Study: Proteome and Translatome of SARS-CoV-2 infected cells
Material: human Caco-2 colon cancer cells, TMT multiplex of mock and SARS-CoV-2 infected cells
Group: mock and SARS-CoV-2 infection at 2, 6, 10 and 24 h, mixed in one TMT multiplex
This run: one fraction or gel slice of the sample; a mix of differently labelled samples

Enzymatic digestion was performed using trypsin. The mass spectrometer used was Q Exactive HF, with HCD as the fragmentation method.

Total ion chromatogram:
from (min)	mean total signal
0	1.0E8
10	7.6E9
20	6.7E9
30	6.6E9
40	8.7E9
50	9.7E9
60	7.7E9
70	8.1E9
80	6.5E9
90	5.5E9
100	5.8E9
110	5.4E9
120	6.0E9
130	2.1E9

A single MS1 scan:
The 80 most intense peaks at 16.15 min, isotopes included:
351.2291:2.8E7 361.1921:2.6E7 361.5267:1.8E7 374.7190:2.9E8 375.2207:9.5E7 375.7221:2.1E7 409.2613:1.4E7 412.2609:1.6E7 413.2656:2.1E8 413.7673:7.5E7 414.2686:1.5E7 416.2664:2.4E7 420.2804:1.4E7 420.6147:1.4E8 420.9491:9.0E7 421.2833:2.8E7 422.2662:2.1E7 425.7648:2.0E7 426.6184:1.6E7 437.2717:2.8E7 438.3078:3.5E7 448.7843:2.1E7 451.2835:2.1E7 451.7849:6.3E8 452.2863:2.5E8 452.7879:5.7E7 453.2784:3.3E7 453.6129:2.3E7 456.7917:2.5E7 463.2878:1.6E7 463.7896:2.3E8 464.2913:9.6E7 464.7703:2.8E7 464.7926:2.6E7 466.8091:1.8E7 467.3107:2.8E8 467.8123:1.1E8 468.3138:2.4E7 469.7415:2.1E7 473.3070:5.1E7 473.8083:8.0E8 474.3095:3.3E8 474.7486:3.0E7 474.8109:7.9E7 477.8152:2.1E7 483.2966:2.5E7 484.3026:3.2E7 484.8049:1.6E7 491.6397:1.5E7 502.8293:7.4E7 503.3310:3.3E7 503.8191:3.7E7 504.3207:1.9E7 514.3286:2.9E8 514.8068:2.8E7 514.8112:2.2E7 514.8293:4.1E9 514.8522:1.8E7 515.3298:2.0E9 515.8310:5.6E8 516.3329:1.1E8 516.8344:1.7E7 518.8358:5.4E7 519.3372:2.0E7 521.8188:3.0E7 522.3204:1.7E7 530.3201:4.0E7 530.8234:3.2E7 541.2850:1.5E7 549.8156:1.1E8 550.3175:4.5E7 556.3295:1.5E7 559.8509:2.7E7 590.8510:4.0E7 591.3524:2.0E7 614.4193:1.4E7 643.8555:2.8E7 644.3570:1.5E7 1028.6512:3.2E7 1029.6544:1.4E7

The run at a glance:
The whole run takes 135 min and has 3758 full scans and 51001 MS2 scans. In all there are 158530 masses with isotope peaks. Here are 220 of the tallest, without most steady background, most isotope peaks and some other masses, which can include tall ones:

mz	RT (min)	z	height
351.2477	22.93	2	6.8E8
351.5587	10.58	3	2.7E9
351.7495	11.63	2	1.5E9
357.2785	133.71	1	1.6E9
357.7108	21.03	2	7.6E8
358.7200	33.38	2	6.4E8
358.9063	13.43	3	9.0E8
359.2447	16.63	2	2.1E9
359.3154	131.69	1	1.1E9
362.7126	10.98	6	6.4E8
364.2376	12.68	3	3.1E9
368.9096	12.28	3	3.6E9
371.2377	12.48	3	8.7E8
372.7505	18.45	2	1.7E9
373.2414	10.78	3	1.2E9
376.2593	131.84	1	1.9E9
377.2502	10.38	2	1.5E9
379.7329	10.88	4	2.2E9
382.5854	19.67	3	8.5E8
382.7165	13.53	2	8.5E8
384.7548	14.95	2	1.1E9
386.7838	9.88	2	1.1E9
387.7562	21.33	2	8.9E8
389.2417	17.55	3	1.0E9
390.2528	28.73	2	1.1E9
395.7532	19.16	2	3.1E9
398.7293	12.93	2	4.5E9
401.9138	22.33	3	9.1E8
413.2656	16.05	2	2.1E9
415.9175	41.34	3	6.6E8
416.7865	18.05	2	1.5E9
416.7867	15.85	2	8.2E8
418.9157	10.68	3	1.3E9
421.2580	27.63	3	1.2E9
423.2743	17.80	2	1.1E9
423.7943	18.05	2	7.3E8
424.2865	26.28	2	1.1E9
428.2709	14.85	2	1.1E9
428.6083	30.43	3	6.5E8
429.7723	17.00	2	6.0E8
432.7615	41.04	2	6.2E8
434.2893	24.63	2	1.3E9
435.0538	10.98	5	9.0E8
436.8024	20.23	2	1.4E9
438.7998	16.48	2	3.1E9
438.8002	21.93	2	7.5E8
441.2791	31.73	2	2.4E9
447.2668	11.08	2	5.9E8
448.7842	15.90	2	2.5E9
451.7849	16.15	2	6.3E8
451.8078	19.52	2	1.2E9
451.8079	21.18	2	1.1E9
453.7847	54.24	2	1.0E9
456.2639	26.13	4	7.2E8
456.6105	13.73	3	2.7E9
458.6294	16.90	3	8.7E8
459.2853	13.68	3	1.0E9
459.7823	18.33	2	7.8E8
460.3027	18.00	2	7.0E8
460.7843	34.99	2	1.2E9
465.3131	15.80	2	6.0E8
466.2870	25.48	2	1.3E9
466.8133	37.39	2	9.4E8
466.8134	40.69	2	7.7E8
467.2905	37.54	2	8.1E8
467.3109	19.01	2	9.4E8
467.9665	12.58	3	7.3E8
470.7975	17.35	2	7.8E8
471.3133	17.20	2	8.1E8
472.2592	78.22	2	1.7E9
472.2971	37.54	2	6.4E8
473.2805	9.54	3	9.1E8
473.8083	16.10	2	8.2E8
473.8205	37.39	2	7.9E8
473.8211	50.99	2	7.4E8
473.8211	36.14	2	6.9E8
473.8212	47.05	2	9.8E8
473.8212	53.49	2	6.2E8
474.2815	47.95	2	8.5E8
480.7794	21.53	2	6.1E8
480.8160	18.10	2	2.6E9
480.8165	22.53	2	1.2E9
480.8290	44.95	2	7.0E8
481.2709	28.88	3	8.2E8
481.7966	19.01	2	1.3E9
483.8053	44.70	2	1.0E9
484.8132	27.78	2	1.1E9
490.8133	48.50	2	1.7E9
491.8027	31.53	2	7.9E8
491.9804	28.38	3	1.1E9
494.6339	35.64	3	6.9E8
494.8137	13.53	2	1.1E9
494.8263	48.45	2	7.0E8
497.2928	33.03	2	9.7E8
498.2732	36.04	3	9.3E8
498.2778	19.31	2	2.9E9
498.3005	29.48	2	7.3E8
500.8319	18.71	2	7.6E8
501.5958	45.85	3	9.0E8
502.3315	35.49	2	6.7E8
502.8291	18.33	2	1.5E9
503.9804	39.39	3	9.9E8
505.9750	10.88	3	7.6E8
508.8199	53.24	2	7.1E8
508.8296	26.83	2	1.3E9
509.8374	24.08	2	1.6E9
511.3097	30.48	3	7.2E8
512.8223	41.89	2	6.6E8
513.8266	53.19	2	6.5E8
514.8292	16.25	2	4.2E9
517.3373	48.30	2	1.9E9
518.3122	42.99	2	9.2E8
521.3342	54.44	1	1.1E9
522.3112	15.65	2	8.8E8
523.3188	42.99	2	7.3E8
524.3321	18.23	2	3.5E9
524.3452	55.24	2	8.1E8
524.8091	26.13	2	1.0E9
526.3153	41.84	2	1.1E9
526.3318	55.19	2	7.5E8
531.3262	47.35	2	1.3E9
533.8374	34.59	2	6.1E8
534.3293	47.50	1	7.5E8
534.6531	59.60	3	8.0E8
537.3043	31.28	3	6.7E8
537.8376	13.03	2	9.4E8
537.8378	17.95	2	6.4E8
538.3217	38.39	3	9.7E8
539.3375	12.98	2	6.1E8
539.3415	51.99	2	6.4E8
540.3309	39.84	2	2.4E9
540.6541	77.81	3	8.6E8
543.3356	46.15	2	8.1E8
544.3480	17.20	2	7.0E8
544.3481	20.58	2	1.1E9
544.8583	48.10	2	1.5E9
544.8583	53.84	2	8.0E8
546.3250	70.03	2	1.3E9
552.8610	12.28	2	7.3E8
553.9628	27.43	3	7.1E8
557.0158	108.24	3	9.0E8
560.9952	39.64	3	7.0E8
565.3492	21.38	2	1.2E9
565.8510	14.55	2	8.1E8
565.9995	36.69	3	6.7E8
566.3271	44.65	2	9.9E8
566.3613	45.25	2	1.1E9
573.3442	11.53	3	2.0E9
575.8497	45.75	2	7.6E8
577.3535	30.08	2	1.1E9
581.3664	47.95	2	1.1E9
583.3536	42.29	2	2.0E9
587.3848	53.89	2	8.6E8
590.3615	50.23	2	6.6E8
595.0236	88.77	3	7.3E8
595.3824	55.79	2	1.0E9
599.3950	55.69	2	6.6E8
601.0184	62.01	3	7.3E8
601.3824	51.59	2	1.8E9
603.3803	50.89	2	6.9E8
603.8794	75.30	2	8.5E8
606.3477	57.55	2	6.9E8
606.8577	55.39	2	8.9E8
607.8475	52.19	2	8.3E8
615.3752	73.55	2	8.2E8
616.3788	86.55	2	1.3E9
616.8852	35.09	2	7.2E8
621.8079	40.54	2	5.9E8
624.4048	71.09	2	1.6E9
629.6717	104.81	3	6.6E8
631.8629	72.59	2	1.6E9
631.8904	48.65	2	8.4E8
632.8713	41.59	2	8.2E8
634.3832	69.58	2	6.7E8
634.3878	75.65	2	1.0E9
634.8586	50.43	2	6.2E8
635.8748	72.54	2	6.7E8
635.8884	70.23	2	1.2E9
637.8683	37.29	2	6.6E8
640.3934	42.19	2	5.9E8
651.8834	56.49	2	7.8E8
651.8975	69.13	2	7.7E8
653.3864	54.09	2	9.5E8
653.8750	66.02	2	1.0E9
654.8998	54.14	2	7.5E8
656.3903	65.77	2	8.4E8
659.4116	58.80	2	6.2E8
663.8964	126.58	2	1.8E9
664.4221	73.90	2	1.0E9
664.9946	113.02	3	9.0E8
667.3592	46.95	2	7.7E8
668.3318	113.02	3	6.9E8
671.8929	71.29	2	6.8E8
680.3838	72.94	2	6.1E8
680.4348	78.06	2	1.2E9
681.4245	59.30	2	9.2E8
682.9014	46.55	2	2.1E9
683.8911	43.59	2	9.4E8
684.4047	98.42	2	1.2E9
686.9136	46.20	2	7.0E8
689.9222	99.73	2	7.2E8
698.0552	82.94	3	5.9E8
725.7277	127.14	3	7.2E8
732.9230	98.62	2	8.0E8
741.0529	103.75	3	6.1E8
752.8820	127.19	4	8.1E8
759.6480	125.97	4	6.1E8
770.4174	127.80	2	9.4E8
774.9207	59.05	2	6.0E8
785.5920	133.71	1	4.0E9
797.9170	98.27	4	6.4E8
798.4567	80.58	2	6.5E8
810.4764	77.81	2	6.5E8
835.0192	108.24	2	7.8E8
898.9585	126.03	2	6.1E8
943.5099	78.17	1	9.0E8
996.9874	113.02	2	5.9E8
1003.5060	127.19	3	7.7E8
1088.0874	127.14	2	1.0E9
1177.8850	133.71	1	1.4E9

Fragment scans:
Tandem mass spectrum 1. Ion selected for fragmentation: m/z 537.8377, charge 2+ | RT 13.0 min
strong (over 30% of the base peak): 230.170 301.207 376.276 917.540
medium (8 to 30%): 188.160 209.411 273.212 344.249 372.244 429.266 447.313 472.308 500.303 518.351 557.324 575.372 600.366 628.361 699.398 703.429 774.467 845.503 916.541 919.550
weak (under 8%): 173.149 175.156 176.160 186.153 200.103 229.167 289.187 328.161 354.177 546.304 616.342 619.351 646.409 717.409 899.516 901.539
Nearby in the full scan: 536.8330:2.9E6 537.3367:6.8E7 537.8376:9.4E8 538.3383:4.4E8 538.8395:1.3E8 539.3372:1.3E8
Matched peaks:
  376.276 y1
  447.313 y2
  518.351 y3
  575.372 y4
  646.409 y5
  703.429 y6
  774.467 y7
  301.207 b1
  372.244 b2
  429.266 b3
  500.303 b4
  557.324 b5
  628.361 b6
  699.398 b7
  273.212 a1
  344.249 a2
  472.308 a4
  600.366 a6
  200.103 int. AGA
  230.170 tag ion
Proposed sequence: [TMT6plex]-AAGAGAAK[TMT6plex] (confident)
From: Histone H1.5 (H1-5, P16401)

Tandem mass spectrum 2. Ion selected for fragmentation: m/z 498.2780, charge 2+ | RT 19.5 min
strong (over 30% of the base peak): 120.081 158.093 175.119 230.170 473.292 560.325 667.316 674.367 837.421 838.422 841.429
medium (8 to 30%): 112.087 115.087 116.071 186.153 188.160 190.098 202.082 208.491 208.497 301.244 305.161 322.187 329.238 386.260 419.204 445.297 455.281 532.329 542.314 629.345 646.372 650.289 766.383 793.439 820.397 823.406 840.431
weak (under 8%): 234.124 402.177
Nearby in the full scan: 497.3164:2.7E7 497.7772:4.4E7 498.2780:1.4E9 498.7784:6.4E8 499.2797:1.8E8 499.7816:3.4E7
Matched peaks:
  175.119 y1
  322.187 y2
  667.316 y6
  329.238 b1
  386.260 b2
  473.292 b3
  560.325 b4
  674.367 b5
  158.093 y1-NH3
  305.161 y2-NH3
  419.204 y3-NH3
  650.289 y6-NH3
  455.281 b3-H2O
  542.314 b4-H2O
  301.244 a1
  445.297 a3
  532.329 a4
  646.372 a5
  202.082 int. SN
  112.087 imm R-NH3
  120.081 imm F
  230.170 tag ion
Proposed sequence: [TMT6plex]-VGSSNFR (confident)
From: Keratin, type II cytoskeletal 8 (KRT8, P05787) (or a close relative)

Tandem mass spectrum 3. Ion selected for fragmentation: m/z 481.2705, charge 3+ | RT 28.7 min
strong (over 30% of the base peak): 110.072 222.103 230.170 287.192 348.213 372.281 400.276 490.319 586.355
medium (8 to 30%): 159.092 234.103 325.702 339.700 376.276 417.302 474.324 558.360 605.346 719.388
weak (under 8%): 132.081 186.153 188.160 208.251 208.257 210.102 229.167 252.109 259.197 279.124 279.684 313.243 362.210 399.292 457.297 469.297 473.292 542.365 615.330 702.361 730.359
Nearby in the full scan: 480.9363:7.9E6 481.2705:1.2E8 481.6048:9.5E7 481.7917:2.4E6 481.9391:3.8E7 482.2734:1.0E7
Matched peaks:
  376.276 y1
  490.319 y2
  605.346 y3
  719.388 y4
  287.192 b1
  400.276 b2
  586.355 b3
  362.210 b4 2+
  473.292 y2-NH3
  702.361 y4-NH3
  259.197 a1
  372.281 a2
  558.360 a3
  252.109 int. HN
  110.072 imm H
  159.092 imm W
  230.170 tag ion
Proposed sequence: [TMT6plex]-GIWHNDNK[TMT6plex] (confident)
From: Creatine kinase B-type (CKB, P12277) (or a close relative)

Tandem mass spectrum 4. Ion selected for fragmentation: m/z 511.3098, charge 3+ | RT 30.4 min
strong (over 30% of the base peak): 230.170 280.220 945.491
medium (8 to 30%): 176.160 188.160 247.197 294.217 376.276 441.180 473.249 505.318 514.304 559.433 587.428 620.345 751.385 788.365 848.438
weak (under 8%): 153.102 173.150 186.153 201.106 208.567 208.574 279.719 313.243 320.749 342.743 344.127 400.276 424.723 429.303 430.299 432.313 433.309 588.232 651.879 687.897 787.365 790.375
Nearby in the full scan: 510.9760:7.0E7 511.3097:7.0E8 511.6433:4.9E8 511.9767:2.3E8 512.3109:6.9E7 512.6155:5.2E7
Matched peaks:
  376.276 y1
  505.318 y2
  620.345 y3
  751.385 y4
  848.438 y5
  424.723 y5 2+
  945.491 y6
  473.249 y6 2+
  587.428 b1
  294.217 b1 2+
  342.743 b2 2+
  514.304 b5 2+
  559.433 a1
  344.127 int. PMD
  441.180 int. PPMD
  230.170 tag ion
Proposed sequence: [TMT6plex]-K[TMT6plex]PPMDEK[TMT6plex] (confident)
From: Glutathione S-transferase A1 (GSTA1, P08263) (or a close relative)

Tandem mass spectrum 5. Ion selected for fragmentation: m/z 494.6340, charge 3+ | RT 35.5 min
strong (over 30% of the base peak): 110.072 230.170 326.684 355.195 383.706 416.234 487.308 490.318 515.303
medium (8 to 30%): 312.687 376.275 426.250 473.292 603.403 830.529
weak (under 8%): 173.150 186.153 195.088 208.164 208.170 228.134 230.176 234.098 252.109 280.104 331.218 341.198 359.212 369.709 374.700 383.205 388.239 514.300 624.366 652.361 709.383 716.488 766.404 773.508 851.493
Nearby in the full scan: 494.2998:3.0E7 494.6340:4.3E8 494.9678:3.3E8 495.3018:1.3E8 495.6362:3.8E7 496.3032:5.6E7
Matched peaks:
  376.275 y1
  490.318 y2
  603.403 y3
  716.488 y4
  773.508 y5
  830.529 y6
  359.212 b1
  416.234 b2
  515.303 b3
  652.361 b4
  326.684 b4 2+
  709.383 b5
  355.195 b5 2+
  766.404 b6
  383.706 b6 2+
  473.292 y2-NH3
  374.700 b6-H2O 2+
  331.218 a1
  388.239 a2
  487.308 a3
  624.366 a4
  195.088 int. HG
  228.134 int. IN
  252.109 int. HGG
  110.072 imm H
  230.170 tag ion
Proposed sequence: [TMT6plex]-EGVHGGLINK[TMT6plex] (confident)
From: Profilin-1 (PFN1, P07737)

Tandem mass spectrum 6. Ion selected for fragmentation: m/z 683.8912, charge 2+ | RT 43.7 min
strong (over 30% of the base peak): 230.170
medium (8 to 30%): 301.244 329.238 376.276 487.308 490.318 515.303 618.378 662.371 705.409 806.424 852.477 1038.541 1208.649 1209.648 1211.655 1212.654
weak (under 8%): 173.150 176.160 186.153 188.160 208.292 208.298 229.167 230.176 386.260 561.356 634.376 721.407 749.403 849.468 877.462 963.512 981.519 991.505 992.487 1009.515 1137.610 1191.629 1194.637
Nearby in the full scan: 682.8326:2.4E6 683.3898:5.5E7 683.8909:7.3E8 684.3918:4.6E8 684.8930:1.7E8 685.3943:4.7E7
Matched peaks:
  376.276 y1
  490.318 y2
  561.356 y3
  618.378 y4
  705.409 y5
  852.477 y6
  981.519 y7
  1038.541 y8
  329.238 b1
  386.260 b2
  515.303 b3
  662.371 b4
  749.403 b5
  806.424 b6
  877.462 b7
  991.505 b8
  963.512 y7-H2O
  301.244 a1
  487.308 a3
  634.376 a4
  721.407 a5
  849.468 a7
  230.170 tag ion
Proposed sequence: [TMT6plex]-VGEFSGANK[TMT6plex] (confident)
From: Thioredoxin (TXN, P10599)

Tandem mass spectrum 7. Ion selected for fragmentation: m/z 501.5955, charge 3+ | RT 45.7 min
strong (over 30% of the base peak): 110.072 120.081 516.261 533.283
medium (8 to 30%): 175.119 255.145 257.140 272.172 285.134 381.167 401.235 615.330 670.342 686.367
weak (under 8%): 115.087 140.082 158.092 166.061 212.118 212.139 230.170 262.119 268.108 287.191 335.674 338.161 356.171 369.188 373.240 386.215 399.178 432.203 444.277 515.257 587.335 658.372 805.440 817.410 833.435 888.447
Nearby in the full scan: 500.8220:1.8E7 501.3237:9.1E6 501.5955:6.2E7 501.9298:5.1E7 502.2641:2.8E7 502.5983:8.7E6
Matched peaks:
  175.119 y1
  272.172 y2
  386.215 y3
  533.283 y4
  670.342 y5
  335.674 y5 2+
  817.410 y6
  888.447 y7
  287.191 b1
  401.235 b2
  516.261 b3
  615.330 b4
  686.367 b5
  833.435 b6
  158.092 y1-NH3
  255.145 y2-NH3
  369.188 y3-NH3
  373.240 a2
  587.335 a4
  658.372 a5
  805.440 a6
  257.140 int. FH-CO
  262.119 int. FN
  285.134 int. FH
  356.171 int. AFH
  399.178 int. HFN
  432.203 int. FHF
  110.072 imm H
  120.081 imm F
  230.170 tag ion
Proposed sequence: [TMT6plex]-GNDVAFHFNPR (confident)
From: Galectin-3 (LGALS3, P17931)

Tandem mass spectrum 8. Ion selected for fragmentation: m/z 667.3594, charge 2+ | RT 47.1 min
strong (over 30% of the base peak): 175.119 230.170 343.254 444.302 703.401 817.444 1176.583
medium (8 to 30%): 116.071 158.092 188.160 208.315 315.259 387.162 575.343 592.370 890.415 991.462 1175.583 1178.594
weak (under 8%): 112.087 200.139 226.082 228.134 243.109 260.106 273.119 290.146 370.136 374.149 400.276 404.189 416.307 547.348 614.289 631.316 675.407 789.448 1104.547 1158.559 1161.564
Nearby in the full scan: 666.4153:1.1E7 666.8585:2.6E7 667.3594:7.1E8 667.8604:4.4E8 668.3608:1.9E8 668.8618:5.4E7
Matched peaks:
  175.119 y1
  290.146 y2
  404.189 y3
  631.316 y5
  890.415 y7
  991.462 y8
  343.254 b1
  444.302 b2
  575.343 b3
  703.401 b4
  817.444 b5
  158.092 y1-NH3
  273.119 y2-NH3
  387.162 y3-NH3
  614.289 y5-NH3
  315.259 a1
  416.307 a2
  547.348 a3
  675.407 a4
  789.448 a5
  200.139 int. NL-CO
  228.134 int. NL
  243.109 int. QN
  260.106 int. MQ
  374.149 int. MQN
  112.087 imm R-NH3
  230.170 tag ion
Proposed sequence: [TMT6plex]-LTMQNLNDR (tentative) / [TMT6plex]-ITMQNLNDR (tentative)
I/L variants: identical fragment masses.
From: Keratin, type I cytoskeletal 19 (KRT19, P08727) (or a close relative)

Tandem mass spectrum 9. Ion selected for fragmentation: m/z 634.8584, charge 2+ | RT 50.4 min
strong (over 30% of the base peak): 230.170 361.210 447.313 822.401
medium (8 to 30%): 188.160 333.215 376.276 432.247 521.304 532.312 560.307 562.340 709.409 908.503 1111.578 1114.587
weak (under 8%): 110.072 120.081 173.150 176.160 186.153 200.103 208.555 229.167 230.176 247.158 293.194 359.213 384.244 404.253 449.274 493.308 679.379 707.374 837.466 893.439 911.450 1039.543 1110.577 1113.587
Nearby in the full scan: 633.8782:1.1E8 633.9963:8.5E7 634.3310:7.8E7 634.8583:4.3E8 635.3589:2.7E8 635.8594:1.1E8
Matched peaks:
  376.276 y1
  447.313 y2
  562.340 y3
  709.409 y4
  837.466 y5
  908.503 y6
  361.210 b1
  432.247 b2
  560.307 b3
  707.374 b4
  822.401 b5
  893.439 b6
  333.215 a1
  404.253 a2
  532.312 a3
  679.379 a4
  200.103 int. AQ
  120.081 imm F
  230.170 tag ion
Proposed sequence: [TMT6plex]-MAQFDAK[TMT6plex] (confident)
From: Elongation factor 1-gamma (EEF1G, P26641)

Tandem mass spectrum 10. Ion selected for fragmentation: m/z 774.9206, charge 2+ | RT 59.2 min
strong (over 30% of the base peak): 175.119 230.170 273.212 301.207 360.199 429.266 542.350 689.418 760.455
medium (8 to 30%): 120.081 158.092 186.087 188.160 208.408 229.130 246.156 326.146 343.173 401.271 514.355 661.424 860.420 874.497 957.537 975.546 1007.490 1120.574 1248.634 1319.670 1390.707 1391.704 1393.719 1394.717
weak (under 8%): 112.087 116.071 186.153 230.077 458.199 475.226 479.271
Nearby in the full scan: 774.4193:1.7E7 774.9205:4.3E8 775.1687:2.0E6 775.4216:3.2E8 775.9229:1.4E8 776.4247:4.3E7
Matched peaks:
  175.119 y1
  246.156 y2
  360.199 y3
  475.226 y4
  860.420 y8
  1007.490 y9
  1120.574 y10
  1248.634 y11
  301.207 b1
  429.266 b2
  542.350 b3
  689.418 b4
  760.455 b5
  874.497 b6
  975.546 b7
  158.092 y1-NH3
  229.130 y2-NH3
  343.173 y3-NH3
  458.199 y4-NH3
  957.537 b7-H2O
  273.212 a1
  401.271 a2
  514.355 a3
  661.424 a4
  186.087 int. AN
  230.077 int. DN
  112.087 imm R-NH3
  120.081 imm F
  230.170 tag ion
Proposed sequence: [TMT6plex]-AQIFANTVDNAR (confident)
From: Keratin, type I cytoskeletal 18 (KRT18, P05783) (or a close relative)

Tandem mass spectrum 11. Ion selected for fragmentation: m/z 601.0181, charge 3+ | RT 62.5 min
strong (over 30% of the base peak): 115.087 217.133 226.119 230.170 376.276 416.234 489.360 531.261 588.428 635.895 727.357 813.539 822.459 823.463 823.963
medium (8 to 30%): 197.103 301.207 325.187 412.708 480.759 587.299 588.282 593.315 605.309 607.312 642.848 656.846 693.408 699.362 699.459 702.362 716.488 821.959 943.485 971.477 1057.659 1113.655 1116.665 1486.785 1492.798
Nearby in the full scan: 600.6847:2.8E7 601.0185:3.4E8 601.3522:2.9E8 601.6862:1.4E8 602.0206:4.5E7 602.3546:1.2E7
Matched peaks:
  376.276 y1
  489.360 y2
  588.428 y3
  716.488 y4
  813.539 y5
  1057.659 y7
  635.895 y9 2+
  693.408 y10 2+
  301.207 b1
  416.234 b2
  531.261 b3
  588.282 b4
  607.312 b9 2+
  656.846 b10 2+
  699.459 y4-NH3
  727.357 b5-NH3
  412.708 b6-NH3 2+
  971.477 b7-NH3
  226.119 int. PQ
  325.187 int. PQV
  230.170 tag ion
Proposed sequence: [TMT6plex]-ADDGRPFPQVIK[TMT6plex] (confident)
From: Fructose-bisphosphate aldolase A (ALDOA, P04075)

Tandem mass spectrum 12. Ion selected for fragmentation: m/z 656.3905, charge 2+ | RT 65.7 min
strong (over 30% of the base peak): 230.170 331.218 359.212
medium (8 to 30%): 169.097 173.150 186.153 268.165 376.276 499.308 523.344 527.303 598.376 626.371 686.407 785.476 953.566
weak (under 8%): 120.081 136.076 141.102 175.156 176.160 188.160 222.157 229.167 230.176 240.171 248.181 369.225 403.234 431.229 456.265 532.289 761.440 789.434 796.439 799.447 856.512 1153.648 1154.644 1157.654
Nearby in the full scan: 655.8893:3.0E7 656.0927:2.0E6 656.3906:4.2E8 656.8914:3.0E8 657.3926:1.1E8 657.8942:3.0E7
Matched peaks:
  376.276 y1
  523.344 y2
  686.407 y3
  785.476 y4
  856.512 y5
  953.566 y6
  359.212 b1
  456.265 b2
  527.303 b3
  626.371 b4
  789.434 b5
  331.218 a1
  499.308 a3
  598.376 a4
  761.440 a5
  141.102 int. PA-CO
  169.097 int. PA
  268.165 int. PAV
  431.229 int. PAVY
  120.081 imm F
  136.076 imm Y
  230.170 tag ion
Proposed sequence: [TMT6plex]-EPAVYFK[TMT6plex] (confident)
From: Calreticulin (CALR, P27797)

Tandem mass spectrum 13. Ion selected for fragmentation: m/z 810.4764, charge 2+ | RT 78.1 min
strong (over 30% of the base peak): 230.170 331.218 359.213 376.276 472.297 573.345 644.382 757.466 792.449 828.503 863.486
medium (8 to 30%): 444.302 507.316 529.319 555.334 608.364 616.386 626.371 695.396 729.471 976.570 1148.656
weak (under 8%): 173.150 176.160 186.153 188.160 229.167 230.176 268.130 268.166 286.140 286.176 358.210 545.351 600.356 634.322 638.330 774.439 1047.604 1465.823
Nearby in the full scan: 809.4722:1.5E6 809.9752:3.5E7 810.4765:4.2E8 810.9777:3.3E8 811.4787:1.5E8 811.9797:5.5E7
Matched peaks:
  376.276 y1
  507.316 y2
  608.364 y3
  695.396 y4
  792.449 y5
  863.486 y6
  976.570 y7
  1047.604 y8
  1148.656 y9
  359.213 b1
  472.297 b2
  573.345 b3
  644.382 b4
  757.466 b5
  828.503 b6
  774.439 y5-H2O
  555.334 b3-H2O
  626.371 b4-H2O
  331.218 a1
  444.302 a2
  545.351 a3
  616.386 a4
  729.471 a5
  268.130 int. PST-H2O
  268.166 int. ITA-H2O
  286.140 int. PST
  286.176 int. ITA
  230.170 tag ion
Proposed sequence: [TMT6plex]-EITALAPSTMK[TMT6plex] (confident)
From: Actin, cytoplasmic 1 (ACTB, P60709) (or a close relative)

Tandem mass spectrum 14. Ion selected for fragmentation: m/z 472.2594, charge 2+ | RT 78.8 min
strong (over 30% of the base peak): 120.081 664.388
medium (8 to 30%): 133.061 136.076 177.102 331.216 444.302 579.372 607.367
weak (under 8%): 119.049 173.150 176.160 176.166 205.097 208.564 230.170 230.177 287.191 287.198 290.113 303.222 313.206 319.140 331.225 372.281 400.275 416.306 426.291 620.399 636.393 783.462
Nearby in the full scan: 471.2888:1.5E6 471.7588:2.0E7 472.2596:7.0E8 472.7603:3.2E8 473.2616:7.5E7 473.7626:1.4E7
Matched peaks:
  133.061 y2
  331.216 b1
  444.302 b2
  607.367 b3
  664.388 b4
  319.140 y4-H2O
  426.291 b2-H2O
  303.222 a1
  416.306 a2
  579.372 a3
  636.393 a4
  177.102 int. GF-CO
  205.097 int. GF
  120.081 imm F
  136.076 imm Y
  230.170 tag ion
Proposed sequence: [TMT6plex]-TLYGFGG (confident)
From: Histone H4 (H4C1, P62805)

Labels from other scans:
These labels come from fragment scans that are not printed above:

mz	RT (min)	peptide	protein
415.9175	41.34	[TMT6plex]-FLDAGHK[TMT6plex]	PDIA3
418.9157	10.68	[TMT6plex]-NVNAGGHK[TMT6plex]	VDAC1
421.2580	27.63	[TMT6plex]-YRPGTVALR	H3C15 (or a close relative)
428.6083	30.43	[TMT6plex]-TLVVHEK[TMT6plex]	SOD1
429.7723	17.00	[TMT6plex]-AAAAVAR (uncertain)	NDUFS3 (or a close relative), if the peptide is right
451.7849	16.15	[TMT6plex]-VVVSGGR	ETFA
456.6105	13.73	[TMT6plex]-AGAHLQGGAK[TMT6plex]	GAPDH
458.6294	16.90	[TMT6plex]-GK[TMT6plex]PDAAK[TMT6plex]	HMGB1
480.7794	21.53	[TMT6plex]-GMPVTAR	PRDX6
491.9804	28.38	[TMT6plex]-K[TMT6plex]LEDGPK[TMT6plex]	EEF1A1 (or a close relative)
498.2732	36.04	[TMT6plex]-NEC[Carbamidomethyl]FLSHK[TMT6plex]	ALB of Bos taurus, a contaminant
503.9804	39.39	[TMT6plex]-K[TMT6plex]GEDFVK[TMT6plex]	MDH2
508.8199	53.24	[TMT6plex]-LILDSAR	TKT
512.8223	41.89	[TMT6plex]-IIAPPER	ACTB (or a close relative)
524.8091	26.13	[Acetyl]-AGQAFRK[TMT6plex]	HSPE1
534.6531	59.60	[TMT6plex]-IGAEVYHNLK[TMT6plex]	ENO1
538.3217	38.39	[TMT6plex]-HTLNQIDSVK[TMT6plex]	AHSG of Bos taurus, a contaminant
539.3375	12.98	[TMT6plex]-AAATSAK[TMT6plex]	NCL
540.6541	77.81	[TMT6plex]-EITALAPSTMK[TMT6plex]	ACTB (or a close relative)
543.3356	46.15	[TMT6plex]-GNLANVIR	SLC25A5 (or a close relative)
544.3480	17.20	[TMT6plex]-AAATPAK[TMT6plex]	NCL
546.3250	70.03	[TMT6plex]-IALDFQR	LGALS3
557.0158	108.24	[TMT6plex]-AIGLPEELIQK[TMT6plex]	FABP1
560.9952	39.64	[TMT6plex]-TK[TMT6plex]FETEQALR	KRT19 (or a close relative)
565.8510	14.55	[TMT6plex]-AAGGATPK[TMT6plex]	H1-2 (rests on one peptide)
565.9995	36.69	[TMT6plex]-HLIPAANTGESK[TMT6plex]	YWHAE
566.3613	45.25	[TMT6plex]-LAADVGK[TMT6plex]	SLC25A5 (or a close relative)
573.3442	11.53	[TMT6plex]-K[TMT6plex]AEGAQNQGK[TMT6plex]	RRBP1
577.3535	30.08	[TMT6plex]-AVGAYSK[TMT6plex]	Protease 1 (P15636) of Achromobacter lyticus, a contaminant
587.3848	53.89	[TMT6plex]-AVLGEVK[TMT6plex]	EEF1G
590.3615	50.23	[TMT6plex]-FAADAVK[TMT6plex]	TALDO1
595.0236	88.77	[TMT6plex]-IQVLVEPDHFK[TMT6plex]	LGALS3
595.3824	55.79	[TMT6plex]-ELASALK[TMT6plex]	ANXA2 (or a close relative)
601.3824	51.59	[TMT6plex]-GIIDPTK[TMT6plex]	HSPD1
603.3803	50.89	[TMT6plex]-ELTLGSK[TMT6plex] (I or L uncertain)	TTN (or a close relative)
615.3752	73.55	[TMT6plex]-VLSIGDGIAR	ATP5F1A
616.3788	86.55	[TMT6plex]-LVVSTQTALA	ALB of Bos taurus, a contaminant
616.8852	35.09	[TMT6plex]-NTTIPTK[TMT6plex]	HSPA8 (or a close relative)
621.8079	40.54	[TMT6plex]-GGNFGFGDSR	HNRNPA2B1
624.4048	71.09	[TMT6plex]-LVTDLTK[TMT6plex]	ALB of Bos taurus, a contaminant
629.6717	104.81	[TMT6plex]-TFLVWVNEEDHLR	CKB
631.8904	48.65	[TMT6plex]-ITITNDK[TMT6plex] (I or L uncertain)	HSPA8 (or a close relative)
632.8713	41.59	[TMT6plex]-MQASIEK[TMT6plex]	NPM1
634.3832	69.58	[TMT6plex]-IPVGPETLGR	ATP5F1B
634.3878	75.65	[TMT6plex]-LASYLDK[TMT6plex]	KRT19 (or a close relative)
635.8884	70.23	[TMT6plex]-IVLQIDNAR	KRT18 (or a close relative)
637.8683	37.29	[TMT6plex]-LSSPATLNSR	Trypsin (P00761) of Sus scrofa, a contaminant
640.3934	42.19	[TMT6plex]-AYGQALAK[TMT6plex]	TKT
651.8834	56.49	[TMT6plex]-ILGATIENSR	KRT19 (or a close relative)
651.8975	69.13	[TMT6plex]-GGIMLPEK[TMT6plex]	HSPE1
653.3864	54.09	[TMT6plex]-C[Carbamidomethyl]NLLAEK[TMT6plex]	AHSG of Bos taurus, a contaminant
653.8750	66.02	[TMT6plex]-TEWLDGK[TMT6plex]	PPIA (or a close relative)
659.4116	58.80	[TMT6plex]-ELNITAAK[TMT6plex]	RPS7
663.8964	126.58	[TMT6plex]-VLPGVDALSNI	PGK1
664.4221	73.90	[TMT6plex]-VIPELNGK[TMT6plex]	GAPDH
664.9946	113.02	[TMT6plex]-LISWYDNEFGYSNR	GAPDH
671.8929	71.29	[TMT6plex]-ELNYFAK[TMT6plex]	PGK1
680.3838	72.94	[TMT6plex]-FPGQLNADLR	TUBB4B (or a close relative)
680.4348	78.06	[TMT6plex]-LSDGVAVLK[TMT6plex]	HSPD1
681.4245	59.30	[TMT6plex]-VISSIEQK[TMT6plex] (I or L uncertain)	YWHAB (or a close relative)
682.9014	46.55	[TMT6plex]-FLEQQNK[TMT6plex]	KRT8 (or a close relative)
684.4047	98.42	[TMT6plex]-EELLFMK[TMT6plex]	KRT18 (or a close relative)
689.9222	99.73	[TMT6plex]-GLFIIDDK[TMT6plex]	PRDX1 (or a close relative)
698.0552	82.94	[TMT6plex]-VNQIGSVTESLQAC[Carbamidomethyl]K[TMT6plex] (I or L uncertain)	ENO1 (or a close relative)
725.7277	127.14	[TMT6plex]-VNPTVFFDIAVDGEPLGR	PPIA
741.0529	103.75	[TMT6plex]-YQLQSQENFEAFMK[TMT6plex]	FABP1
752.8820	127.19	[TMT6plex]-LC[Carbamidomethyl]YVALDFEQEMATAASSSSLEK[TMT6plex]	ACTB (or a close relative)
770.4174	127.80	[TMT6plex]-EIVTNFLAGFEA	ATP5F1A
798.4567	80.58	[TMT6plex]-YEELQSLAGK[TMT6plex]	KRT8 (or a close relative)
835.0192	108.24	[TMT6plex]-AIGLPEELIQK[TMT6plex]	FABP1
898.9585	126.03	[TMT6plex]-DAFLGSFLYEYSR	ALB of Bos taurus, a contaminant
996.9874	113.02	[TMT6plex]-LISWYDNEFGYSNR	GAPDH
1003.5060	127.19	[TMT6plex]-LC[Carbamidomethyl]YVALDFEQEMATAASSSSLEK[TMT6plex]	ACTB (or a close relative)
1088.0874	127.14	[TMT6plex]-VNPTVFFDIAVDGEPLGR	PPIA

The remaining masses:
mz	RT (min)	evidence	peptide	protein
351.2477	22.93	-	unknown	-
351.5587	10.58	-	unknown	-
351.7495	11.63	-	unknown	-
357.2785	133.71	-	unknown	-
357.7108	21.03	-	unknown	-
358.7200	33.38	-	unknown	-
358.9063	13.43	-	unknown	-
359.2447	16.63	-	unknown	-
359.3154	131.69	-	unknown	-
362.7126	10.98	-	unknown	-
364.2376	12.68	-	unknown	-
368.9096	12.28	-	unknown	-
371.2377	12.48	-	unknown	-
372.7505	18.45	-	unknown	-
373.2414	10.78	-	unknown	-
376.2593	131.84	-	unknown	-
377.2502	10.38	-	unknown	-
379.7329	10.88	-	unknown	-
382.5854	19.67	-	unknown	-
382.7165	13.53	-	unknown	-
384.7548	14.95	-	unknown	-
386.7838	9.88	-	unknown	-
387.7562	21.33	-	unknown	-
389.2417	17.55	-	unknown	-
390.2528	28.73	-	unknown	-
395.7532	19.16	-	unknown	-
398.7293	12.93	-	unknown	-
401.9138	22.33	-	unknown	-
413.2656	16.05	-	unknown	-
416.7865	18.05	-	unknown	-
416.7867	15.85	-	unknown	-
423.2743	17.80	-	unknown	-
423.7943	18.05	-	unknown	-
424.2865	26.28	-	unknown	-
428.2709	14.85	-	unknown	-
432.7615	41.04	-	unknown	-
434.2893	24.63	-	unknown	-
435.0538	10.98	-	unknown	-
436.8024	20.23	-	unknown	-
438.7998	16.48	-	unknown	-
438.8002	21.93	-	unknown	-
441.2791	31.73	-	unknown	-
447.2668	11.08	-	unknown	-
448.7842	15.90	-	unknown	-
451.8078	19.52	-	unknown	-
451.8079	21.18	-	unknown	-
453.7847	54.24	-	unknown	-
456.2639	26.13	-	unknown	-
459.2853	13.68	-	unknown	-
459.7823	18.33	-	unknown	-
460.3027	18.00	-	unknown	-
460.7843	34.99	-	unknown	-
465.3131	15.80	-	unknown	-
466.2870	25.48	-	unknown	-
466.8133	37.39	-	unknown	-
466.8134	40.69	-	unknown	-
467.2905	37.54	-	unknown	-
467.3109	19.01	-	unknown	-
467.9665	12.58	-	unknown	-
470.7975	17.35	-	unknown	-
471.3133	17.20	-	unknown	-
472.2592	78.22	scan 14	[TMT6plex]-TLYGFGG	H4C1
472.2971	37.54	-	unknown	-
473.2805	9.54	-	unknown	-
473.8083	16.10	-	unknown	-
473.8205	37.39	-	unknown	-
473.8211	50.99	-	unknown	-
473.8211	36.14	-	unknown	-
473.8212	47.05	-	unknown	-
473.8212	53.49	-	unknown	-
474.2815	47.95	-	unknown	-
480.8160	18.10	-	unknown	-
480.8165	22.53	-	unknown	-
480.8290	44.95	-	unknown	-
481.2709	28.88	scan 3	[TMT6plex]-GIWHNDNK[TMT6plex]	CKB (or a close relative)
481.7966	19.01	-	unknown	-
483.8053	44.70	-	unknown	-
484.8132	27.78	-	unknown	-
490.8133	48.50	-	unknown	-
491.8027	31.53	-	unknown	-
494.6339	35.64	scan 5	[TMT6plex]-EGVHGGLINK[TMT6plex]	PFN1
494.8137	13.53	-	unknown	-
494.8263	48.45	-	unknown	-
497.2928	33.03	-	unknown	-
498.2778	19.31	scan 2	[TMT6plex]-VGSSNFR	KRT8 (or a close relative)
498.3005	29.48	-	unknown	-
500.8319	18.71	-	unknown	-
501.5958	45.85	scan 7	[TMT6plex]-GNDVAFHFNPR	LGALS3
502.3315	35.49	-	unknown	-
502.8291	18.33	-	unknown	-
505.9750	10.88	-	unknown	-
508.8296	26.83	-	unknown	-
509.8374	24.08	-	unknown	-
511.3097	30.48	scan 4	[TMT6plex]-K[TMT6plex]PPMDEK[TMT6plex]	GSTA1 (or a close relative)
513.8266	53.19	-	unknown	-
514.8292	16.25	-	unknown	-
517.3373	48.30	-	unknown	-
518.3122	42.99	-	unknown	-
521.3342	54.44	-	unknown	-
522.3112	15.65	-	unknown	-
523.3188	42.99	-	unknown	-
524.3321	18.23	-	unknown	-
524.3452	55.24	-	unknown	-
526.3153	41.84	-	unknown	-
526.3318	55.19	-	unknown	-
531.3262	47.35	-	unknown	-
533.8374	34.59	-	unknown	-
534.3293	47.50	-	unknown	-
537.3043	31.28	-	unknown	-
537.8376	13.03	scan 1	[TMT6plex]-AAGAGAAK[TMT6plex]	H1-5
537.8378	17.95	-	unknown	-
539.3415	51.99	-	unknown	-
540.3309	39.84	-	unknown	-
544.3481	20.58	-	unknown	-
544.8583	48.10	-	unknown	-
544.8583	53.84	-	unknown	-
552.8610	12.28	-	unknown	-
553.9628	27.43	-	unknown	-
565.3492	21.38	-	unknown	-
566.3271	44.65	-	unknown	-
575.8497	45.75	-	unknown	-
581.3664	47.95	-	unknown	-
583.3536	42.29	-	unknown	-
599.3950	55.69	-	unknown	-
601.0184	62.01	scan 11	[TMT6plex]-ADDGRPFPQVIK[TMT6plex]	ALDOA
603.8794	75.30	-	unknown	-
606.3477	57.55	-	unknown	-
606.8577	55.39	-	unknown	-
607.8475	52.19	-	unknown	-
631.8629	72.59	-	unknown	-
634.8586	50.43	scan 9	[TMT6plex]-MAQFDAK[TMT6plex]	EEF1G
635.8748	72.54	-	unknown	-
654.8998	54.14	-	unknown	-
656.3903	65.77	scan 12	[TMT6plex]-EPAVYFK[TMT6plex]	CALR
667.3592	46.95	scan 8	[TMT6plex]-LTMQNLNDR (I or L uncertain)	KRT19 (or a close relative)
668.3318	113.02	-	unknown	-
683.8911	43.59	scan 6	[TMT6plex]-VGEFSGANK[TMT6plex]	TXN
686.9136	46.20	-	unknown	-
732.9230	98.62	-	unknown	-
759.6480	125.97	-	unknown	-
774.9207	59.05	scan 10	[TMT6plex]-AQIFANTVDNAR	KRT18 (or a close relative)
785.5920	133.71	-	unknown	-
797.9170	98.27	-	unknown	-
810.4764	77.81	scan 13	[TMT6plex]-EITALAPSTMK[TMT6plex]	ACTB (or a close relative)
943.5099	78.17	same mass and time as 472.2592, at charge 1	[TMT6plex]-TLYGFGG	H4C1
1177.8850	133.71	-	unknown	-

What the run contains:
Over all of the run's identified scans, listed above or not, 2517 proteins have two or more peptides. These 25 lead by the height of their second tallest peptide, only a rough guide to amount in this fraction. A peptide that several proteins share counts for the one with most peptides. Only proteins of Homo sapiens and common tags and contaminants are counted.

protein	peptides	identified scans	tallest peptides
Keratin, type II cytoskeletal 8 (KRT8, P05787)	37	112	2.9E9 2.1E9 1.7E9
60 kDa heat shock protein, mitochondrial (HSPD1, P10809)	25	127	1.8E9 1.6E9 1.2E9
Albumin (ALB, P02769, Bos taurus), a common contaminant	39	92	1.6E9 1.5E9 1.3E9
Keratin, type I cytoskeletal 18 (KRT18, P05783)	30	90	1.2E9 1.2E9 6.0E8
Glyceraldehyde-3-phosphate dehydrogenase (GAPDH, P04406)	17	85	2.7E9 1.0E9 9.0E8
Peptidyl-prolyl cis-trans isomerase A (PPIA, P62937)	10	25	1.0E9 1.0E9 2.7E8
Alpha-2-HS-glycoprotein (AHSG, P12763, Bos taurus), a common contaminant	7	18	9.7E8 9.5E8 1.4E8
Galectin-3 (LGALS3, P17931)	7	27	1.3E9 9.0E8 7.3E8
Heat shock cognate 71 kDa protein (HSPA8, P11142)	33	124	1.2E9 8.9E8 8.4E8
Actin, cytoplasmic 1 (ACTB, P60709)	21	227	1.5E9 8.6E8 8.1E8
ATP synthase F(1) complex subunit alpha, mitochondrial (ATP5F1A, P25705)	15	36	9.4E8 8.2E8 3.7E8
ADP/ATP translocase 2 (SLC25A5, P05141)	8	23	1.1E9 8.1E8 6.5E8
Keratin, type I cytoskeletal 19 (KRT19, P08727)	16	45	1.0E9 7.8E8 7.7E8
10 kDa heat shock protein, mitochondrial (HSPE1, P61604)	7	23	1.0E9 7.7E8 7.0E8
Tubulin alpha-1B chain (TUBA1B, P68363) (or a close relative)	17	44	8.9E8 7.3E8 5.9E8
Histone H1.3 (H1-3, P16402)	7	15	8.3E8 7.0E8 3.9E8
Phosphoglycerate kinase 1 (PGK1, P00558)	18	40	1.8E9 6.8E8 3.8E8
Creatine kinase B-type (CKB, P12277)	10	30	8.2E8 6.6E8 2.6E8
Elongation factor 1-gamma (EEF1G, P26641)	13	26	8.6E8 6.2E8 3.2E8
Nucleolin (NCL, P19338)	17	35	7.0E8 6.1E8 5.7E8
Fatty acid-binding protein, liver (FABP1, P07148)	5	35	9.0E8 6.1E8 2.8E8
Alpha-enolase (ENO1, P06733)	19	87	8.0E8 5.9E8 5.6E8
Malate dehydrogenase, mitochondrial (MDH2, P40926)	12	48	9.9E8 5.9E8 5.5E8
Transketolase (TKT, P29401)	15	33	7.1E8 5.9E8 2.3E8
Peroxiredoxin-1 (PRDX1, Q06830)	12	58	7.2E8 5.8E8 5.4E8